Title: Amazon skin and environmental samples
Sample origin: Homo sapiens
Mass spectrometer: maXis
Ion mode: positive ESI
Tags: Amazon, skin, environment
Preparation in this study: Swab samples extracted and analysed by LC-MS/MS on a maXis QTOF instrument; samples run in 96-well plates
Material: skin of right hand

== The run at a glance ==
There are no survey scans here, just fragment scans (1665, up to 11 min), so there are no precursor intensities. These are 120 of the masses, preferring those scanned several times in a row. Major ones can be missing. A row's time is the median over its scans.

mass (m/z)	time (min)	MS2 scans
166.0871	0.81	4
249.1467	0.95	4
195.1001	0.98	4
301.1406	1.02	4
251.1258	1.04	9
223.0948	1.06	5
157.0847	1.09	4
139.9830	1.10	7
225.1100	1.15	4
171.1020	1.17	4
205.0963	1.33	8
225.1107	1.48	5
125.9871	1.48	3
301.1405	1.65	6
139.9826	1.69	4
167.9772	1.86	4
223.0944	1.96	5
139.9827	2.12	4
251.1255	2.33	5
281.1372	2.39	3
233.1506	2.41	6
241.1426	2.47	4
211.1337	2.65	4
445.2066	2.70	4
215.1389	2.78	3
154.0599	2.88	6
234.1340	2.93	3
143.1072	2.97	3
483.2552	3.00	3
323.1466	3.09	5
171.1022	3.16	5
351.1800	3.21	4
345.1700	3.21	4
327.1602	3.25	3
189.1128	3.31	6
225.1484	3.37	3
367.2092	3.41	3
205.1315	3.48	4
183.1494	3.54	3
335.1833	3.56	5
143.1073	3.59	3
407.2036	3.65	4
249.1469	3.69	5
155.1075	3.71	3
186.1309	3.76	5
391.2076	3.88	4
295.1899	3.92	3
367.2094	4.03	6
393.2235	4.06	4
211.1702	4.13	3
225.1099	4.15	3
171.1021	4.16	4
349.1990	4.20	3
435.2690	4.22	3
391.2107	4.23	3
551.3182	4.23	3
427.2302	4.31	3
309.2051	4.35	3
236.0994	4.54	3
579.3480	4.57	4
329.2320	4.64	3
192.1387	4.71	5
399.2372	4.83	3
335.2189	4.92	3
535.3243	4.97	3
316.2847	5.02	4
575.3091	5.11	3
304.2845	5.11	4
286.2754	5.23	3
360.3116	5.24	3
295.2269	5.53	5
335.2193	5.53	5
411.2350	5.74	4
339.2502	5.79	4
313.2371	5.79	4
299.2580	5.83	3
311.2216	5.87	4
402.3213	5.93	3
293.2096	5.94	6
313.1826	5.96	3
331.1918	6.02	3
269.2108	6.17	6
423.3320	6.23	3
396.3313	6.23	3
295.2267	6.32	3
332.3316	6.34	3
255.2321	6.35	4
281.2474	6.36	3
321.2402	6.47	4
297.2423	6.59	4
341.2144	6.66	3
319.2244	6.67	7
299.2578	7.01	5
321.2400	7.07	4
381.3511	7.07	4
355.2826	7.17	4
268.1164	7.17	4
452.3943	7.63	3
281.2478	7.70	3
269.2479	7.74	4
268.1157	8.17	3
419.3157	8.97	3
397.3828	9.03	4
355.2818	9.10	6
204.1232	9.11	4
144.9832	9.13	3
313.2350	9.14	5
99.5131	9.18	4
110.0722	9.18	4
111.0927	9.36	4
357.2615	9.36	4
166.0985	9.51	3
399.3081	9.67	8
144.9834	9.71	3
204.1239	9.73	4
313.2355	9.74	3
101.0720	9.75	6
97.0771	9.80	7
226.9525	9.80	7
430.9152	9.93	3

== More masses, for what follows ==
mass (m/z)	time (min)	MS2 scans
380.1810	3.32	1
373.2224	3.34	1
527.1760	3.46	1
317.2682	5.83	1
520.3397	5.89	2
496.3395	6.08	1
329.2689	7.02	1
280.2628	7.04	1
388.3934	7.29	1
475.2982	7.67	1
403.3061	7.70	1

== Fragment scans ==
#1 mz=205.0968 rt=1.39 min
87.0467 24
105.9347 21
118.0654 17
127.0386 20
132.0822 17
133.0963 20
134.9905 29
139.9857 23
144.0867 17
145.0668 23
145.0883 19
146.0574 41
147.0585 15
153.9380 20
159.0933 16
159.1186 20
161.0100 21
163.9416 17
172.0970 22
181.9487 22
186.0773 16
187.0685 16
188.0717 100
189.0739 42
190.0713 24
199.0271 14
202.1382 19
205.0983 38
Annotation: C11H13N2O2+; most likely C11H12N2O2 as [M+H]+. No structure assigned. Some main peaks are unassigned, so the spectrum may be mixed.

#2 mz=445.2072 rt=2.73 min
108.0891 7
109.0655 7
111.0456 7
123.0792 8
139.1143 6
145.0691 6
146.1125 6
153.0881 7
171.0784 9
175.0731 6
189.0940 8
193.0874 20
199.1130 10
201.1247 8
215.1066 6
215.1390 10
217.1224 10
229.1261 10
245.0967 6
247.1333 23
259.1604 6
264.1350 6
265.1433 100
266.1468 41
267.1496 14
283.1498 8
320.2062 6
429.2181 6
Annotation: C21H33O10+; most likely C21H32O10 as [M+H]+. No structure assigned. Confidence 0.82.
Possible structures for C21H32O10 [M+H]+ (probability):
  dihydrophaseic acid 4-O-glucoside, CC(C=CC1(O)C2(C)COC1(C)CC(OC1OC(CO)C(O)C(O)C1O)C2)=CC(=O)O (0.43)
  something else (0.57)
Annotated peaks:
  109.0655: C7H9O+
  199.1130: C14H15O+
  215.1066: C14H15O2+
  217.1224: C14H17O2+
  247.1333: C15H19O3+ (C6H14O7 lost)
  265.1433: C15H21O4+ (C6H12O6 lost)

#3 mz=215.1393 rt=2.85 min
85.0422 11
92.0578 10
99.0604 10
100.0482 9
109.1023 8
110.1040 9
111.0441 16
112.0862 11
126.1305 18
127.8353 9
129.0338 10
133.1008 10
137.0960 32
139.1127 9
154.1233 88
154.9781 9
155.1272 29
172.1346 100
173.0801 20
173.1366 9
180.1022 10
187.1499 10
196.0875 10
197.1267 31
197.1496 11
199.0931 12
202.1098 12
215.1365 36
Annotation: C10H19N2O3+; most likely C10H18N2O3 as [M+H]+. No structure assigned.

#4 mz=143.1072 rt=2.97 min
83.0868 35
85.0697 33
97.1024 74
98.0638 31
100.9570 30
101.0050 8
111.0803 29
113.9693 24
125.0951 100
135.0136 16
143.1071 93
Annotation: C8H15O2+; most likely C8H14O2 as [M+H]+. No structure assigned.

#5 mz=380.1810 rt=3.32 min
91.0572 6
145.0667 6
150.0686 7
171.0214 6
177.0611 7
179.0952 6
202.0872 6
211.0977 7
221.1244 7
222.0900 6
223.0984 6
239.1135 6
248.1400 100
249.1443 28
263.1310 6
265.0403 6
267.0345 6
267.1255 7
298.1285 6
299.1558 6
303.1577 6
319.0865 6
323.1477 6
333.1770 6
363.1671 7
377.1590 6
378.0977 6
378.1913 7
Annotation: [M+H]+ of C18H25N3O6; best candidate, uncertain: CCCCCC(=O)Cc1cnc2ccn(C3OC(CO)C(O)C3O)c(=O)n12. This scan alone may not settle the call. Confidence 0.64.
Possible structures for C18H25N3O6 [M+H]+ (probability):
  CCCCCC(=O)Cc1cnc2ccn(C3OC(CO)C(O)C3O)c(=O)n12 (0.64)
  something else (0.36)
Annotated peaks:
  202.0872: C12H12NO2+ (C6H14N2O4 lost)
  211.0977: C11H15O4+ (C7H11N3O2 lost)
  222.0900: C15H12NO+
  248.1400: C13H18N3O2+ (C5H8O4 lost)
  298.1285: C14H20NO6+ (C4H6N2 lost)

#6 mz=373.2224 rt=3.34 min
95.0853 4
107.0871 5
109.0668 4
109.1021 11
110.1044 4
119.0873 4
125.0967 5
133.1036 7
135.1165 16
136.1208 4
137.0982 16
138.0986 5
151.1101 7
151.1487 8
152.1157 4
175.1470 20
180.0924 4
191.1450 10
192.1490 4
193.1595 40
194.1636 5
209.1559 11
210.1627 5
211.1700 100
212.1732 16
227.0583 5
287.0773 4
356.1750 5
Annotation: [M+H]+ of C19H32O7; a weak lead is CC1=C(CCC(C)OC2OC(CO)C(O)C(O)C2O)C(C)(C)CC(=O)C1 or something close to it. Confidence 0.53.
Annotated peaks:
  109.1021: C8H13+
  125.0967: C8H13O+
  135.1165: C10H15+
  151.1487: C11H19+
  175.1470: C13H19+ (C6H14O7 lost)
  193.1595: C13H21O+ (C6H12O6 lost)
  211.1700: C13H23O2+ (C6H10O5 lost)

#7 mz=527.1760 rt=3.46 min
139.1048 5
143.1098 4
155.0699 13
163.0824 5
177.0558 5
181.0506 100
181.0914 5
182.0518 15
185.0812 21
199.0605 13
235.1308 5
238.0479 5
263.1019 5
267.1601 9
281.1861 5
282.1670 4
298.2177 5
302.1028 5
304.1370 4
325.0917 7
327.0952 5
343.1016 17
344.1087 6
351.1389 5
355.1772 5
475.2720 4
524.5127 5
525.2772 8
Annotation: [M+H]+ of C24H30O13; a weak lead is COc1cc(C(=O)OCC2OC(Oc3cc(OC)c(OC)c(OC)c3)C(O)C(O)C2O)cc(OC)c1O or something close to it. Confidence 0.51.
Possible structures for C24H30O13 [M+H]+ (probability):
  COc1cc(C(=O)OCC2OC(Oc3cc(OC)c(OC)c(OC)c3)C(O)C(O)C2O)cc(OC)c1O (0.13)
  COc1cc(OC)c(OC2OC(COC(=O)c3cc(OC)c(O)c(OC)c3)C(O)C(O)C2O)c(OC)c1 (in silico) (0.07)
  COc1cc(C(=O)OCC2OC(Oc3c(OC)cc(CO)cc3OC)C(O)C(O)C2O)cc(OC)c1O (in silico) (0.06)
  something else (0.74)
Annotated peaks:
  155.0699: C8H11O3+
  177.0558: C10H9O3+
  181.0506: C9H9O4+
  185.0812: C9H13O4+
  199.0605: C9H11O5+
  267.1601: C15H23O4+
  325.0917: C15H17O8+
  343.1016: C15H19O9+ (C9H12O4 lost)
  355.1772: C18H27O7+ (C6H4O6 lost)

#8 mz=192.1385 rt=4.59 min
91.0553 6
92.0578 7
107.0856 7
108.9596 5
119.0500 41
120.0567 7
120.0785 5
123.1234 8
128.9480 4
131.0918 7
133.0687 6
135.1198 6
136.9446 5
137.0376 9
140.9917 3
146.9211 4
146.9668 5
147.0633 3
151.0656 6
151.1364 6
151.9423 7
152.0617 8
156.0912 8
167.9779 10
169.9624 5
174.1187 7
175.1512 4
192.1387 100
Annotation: C12H18NO+; most likely C12H17NO as [M+H]+. No structure assigned.

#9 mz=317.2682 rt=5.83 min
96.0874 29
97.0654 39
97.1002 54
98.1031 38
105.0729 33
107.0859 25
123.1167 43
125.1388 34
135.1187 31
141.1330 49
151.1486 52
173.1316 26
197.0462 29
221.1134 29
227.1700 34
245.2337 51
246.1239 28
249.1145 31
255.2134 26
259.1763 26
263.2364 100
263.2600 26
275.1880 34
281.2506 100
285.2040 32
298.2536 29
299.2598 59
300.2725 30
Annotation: [M+H]+ of C18H36O4; a weak lead is 9,10-Dihydroxystearic acid, CCCCCCCCC(O)C(O)CCCCCCCC(=O)O or something close to it. Some main peaks are unassigned, so the spectrum may be mixed.

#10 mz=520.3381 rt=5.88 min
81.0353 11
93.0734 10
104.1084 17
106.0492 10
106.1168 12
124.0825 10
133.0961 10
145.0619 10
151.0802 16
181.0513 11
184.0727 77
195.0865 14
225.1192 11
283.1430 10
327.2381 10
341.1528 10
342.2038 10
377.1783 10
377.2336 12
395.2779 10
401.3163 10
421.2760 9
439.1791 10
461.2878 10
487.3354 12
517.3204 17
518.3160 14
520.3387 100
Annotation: [M+H]+ of LPC 18:2, C26H50NO7P (rule-based lipid annotation).
Annotated peaks:
  106.0492: C3H8NO3+
  181.0513: C12H7NO+•
  184.0727: C5H15NO4P+
  342.2038: C14H33NO6P+ (C12H18O lost)
  401.3163: C23H46O3P+ (C3H5NO4 lost)
  421.2760: C24H40NO3P+•
  520.3387: C26H51NO7P+ (precursor)

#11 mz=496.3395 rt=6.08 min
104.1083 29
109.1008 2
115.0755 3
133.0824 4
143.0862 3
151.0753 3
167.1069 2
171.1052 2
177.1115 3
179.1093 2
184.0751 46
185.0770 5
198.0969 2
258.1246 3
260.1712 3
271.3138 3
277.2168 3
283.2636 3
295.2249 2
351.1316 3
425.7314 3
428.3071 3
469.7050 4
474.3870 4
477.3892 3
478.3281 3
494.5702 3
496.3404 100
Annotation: [M+H]+ of LPC 16:0, C24H50NO7P (rule-based lipid annotation).
Annotated peaks:
  109.1008: C8H13+
  115.0755: C6H11O2+
  143.0862: C11H11+
  151.0753: C9H11O2+
  167.1069: C10H15O2+
  184.0751: C12H10NO+
  258.1246: C12H21NO3P+
  283.2636: C18H35O2+
  478.3281: C24H49NO6P+ (H2O lost)
  496.3404: C24H51NO7P+ (precursor)

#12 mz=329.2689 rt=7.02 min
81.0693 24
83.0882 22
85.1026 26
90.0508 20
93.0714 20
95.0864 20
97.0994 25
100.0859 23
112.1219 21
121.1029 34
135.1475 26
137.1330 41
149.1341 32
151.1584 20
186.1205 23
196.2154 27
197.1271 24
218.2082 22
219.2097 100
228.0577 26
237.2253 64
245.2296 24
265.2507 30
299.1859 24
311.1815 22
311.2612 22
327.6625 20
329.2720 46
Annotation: Likely the lipid MG 16:1 (C19H36O4, [M+H]+). Some main peaks are unassigned, so the spectrum may be mixed.

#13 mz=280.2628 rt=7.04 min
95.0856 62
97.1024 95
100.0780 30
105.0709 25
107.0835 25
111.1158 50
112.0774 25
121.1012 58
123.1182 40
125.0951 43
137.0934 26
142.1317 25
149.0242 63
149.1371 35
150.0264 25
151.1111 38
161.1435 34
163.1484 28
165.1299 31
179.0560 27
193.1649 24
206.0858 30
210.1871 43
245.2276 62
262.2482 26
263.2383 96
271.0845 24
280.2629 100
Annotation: A weak lead: FA 18:2 amide, C18H33NO, [M+H]+.

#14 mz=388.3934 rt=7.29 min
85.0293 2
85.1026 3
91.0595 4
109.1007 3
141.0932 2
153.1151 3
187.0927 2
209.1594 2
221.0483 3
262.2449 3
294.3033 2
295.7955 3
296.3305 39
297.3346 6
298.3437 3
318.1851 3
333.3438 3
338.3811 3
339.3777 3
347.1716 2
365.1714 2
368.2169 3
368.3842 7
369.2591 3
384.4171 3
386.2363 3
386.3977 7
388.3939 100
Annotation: [M]+ of C27H50N; a weak lead is N-Benzyldimethylstearyl ammonium, CCCCCCCCCCCCCCCCCC[N+](C)(C)Cc1ccccc1 or something close to it. Confidence 0.62.
Annotated peaks:
  109.1007: C8H13+
  296.3305: C20H42N+ (C7H8 lost)
  388.3939: C27H50N+ (precursor)

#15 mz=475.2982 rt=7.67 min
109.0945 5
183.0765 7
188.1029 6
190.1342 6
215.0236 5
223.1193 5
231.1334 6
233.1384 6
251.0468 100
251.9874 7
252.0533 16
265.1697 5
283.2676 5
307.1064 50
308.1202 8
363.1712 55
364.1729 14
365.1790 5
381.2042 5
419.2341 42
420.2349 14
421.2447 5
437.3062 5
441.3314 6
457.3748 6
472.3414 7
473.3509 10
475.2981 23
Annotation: [M+H]+ of C28H43O4P; best candidate, uncertain: bis(2,4-ditert-butylphenyl) hydrogen phosphate, CC(C)(C)c1ccc(OP(=O)(O)Oc2ccc(C(C)(C)C)cc2C(C)(C)C)c(C(C)(C)C)c1. This scan alone may not settle the call. Confidence 0.53.
Possible structures for C28H43O4P [M+H]+ (probability):
  bis(2,4-ditert-butylphenyl) hydrogen phosphate, CC(C)(C)c1ccc(OP(=O)(O)Oc2ccc(C(C)(C)C)cc2C(C)(C)C)c(C(C)(C)C)c1 (0.53)
  bis(3,5-ditert-butylphenyl) hydrogen phosphate, CC(C)(C)c1cc(OP(=O)(O)Oc2cc(C(C)(C)C)cc(C(C)(C)C)c2)cc(C(C)(C)C)c1 (0.03)
  something else (0.44)
Annotated peaks:
  251.0468: C12H12O4P+
  252.0533: C12H13O4P+•
  363.1712: C20H28O4P+ (C8H16 lost)
  419.2341: C24H36O4P+ (C4H8 lost)
  475.2981: C28H44O4P+ (precursor)

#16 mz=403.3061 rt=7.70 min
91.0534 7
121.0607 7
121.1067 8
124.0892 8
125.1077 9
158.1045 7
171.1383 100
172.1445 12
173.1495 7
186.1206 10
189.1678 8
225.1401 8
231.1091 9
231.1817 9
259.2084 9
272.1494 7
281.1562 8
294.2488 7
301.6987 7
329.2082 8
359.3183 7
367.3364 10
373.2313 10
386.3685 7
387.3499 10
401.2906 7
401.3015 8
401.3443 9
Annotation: [M+H]+ of C22H42O6; a weak lead is Triethylene glycol bis(2-ethylhexanoate), CCCCC(CC)C(=O)OCCOCCOCCOC(=O)C(CC)CCCC or something close to it. Confidence 0.57.
Possible structures for C22H42O6 [M+H]+ (probability):
  Triethylene glycol bis(2-ethylhexanoate), CCCCC(CC)C(=O)OCCOCCOCCOC(=O)C(CC)CCCC (0.18)
  something else (0.82)
Annotated peaks:
  91.0534: C7H7+
  171.1383: C10H19O2+

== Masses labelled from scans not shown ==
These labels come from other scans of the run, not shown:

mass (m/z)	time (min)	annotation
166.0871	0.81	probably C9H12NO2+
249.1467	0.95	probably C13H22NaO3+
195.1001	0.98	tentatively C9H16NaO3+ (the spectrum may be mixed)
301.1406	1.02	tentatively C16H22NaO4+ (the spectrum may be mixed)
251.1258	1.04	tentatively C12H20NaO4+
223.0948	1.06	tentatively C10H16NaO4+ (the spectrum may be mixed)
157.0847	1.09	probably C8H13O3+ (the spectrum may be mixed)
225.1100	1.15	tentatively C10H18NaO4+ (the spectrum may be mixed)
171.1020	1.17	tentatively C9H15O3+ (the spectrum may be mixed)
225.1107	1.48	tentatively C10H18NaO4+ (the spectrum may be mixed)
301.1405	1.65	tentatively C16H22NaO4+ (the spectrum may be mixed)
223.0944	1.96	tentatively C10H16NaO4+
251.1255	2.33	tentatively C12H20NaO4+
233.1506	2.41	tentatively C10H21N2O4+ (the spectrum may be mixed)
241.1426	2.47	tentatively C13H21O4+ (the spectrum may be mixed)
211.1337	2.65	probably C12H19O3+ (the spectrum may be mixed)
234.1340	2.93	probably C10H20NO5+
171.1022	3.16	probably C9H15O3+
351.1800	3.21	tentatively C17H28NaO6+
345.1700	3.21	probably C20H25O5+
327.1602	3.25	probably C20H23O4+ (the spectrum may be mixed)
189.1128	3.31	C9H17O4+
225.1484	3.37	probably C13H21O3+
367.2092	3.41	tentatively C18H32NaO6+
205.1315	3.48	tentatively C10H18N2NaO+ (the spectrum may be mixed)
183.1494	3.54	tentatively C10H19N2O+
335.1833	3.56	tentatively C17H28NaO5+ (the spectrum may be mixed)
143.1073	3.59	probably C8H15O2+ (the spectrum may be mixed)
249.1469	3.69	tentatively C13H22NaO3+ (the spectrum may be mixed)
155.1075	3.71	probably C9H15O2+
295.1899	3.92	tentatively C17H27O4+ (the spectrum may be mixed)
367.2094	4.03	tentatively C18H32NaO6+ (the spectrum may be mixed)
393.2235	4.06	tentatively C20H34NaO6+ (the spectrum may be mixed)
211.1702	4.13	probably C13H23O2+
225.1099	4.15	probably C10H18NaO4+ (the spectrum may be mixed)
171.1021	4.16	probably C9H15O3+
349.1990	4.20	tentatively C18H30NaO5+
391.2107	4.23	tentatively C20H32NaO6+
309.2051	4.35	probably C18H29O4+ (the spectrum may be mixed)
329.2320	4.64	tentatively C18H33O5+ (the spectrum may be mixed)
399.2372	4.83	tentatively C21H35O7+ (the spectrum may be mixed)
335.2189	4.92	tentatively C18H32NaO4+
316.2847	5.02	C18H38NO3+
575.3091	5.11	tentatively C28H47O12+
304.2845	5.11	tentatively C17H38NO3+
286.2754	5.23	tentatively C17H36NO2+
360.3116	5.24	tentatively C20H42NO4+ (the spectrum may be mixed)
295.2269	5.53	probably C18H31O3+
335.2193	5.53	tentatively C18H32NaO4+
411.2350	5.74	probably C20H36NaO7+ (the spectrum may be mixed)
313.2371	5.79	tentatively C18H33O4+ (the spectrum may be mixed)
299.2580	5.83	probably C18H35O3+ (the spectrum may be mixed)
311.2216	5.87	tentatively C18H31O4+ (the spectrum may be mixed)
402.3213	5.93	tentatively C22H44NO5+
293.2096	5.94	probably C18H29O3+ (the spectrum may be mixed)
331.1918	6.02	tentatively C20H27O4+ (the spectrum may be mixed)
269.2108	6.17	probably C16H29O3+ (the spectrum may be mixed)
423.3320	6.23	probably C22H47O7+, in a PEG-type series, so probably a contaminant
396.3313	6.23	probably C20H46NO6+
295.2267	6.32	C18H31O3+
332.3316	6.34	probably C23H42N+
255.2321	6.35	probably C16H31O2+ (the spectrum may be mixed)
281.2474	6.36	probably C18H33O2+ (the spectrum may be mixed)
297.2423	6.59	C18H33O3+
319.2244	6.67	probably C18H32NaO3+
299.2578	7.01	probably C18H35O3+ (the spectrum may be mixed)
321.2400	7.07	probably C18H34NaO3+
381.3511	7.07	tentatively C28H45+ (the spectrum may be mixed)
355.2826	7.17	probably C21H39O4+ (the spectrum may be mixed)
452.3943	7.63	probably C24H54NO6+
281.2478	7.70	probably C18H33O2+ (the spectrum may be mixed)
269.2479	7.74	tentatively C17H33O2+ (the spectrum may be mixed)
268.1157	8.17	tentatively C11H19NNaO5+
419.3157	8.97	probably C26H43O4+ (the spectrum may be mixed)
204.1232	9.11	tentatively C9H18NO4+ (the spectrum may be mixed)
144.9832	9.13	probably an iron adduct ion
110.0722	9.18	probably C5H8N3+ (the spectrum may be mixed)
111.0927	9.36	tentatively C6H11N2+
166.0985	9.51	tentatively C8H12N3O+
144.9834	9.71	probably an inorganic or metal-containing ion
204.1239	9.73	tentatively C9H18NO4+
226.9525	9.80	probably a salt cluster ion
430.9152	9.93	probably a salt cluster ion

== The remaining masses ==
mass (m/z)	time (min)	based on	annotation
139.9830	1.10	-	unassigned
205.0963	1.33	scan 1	probably C11H12N2O2 [M+H]+ (the spectrum may be mixed)
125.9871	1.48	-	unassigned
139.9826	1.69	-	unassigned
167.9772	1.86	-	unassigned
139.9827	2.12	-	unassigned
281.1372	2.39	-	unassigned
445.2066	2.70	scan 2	probably C21H32O10 [M+H]+
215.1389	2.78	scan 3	probably C10H18N2O3 [M+H]+
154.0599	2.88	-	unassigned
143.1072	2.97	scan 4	probably C8H14O2 [M+H]+
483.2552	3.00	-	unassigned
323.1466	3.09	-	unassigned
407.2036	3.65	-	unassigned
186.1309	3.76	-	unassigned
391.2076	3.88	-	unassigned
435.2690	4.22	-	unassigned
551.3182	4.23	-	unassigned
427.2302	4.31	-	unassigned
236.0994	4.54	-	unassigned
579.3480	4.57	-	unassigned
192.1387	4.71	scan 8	probably C12H17NO [M+H]+
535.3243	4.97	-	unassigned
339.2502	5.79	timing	probably [M+Na]+ of the molecule that gives 317.2682 (tentatively 9,10-Dihydroxystearic acid or an isomer)
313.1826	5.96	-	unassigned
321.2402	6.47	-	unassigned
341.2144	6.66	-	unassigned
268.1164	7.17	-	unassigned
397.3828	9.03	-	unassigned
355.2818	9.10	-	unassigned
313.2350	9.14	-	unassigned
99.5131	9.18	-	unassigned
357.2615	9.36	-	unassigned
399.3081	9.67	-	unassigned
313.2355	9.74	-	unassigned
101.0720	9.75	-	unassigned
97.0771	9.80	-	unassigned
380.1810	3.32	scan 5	tentatively CCCCCC(=O)Cc1cnc2ccn(C3OC(CO)C(O)C3O)c(=O)n12, C18H25N3O6 [M+H]+
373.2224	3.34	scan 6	tentatively CC1=C(CCC(C)OC2OC(CO)C(O)C(O)C2O)C(C)(C)CC(=O)C1 or an isomer, C19H32O7 [M+H]+
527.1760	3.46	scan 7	tentatively COc1cc(C(=O)OCC2OC(Oc3cc(OC)c(OC)c(OC)c3)C(O)C(O)C2O)cc(OC)c1O or an isomer, C24H30O13 [M+H]+
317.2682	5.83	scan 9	tentatively 9,10-Dihydroxystearic acid or an isomer, C18H36O4 [M+H]+ (the spectrum may be mixed)
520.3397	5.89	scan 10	LPC 18:2, C26H50NO7P [M+H]+
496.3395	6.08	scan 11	LPC 16:0, C24H50NO7P [M+H]+
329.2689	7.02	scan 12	likely MG 16:1, C19H36O4 [M+H]+ (the spectrum may be mixed)
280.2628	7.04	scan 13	tentatively FA 18:2 amide, C18H33NO [M+H]+
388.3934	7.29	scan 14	tentatively N-Benzyldimethylstearyl ammonium or an isomer, C27H50N [M]+, usually a lab contaminant
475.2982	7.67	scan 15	tentatively bis(2,4-ditert-butylphenyl) hydrogen phosphate, C28H43O4P [M+H]+, usually a lab contaminant
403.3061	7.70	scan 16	tentatively Triethylene glycol bis(2-ethylhexanoate) or an isomer, C22H42O6 [M+H]+, usually a lab contaminant

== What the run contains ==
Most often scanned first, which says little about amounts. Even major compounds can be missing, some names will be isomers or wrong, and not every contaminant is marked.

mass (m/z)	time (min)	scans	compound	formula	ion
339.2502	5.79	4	tentatively 9,10-Dihydroxystearic acid or an isomer (the spectrum may be mixed)	C18H36O4	probably [M+Na]+
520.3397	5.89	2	LPC 18:2	C26H50NO7P	[M+H]+
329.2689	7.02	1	likely MG 16:1 (the spectrum may be mixed)	C19H36O4	[M+H]+
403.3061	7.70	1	tentatively Triethylene glycol bis(2-ethylhexanoate) or an isomer, usually a lab contaminant	C22H42O6	[M+H]+
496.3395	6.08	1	LPC 16:0	C24H50NO7P	[M+H]+
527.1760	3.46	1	tentatively COc1cc(C(=O)OCC2OC(Oc3cc(OC)c(OC)c(OC)c3)C(O)C(O)C2O)cc(OC)c1O or an isomer	C24H30O13	[M+H]+
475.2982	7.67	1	tentatively bis(2,4-ditert-butylphenyl) hydrogen phosphate, usually a lab contaminant	C28H43O4P	[M+H]+
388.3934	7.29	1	tentatively N-Benzyldimethylstearyl ammonium or an isomer, usually a lab contaminant	C27H50N	[M]+
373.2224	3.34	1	tentatively CC1=C(CCC(C)OC2OC(CO)C(O)C(O)C2O)C(C)(C)CC(=O)C1 or an isomer	C19H32O7	[M+H]+
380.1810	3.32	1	tentatively CCCCCC(=O)Cc1cnc2ccn(C3OC(CO)C(O)C3O)c(=O)n12	C18H25N3O6	[M+H]+
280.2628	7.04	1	tentatively FA 18:2 amide	C18H33NO	[M+H]+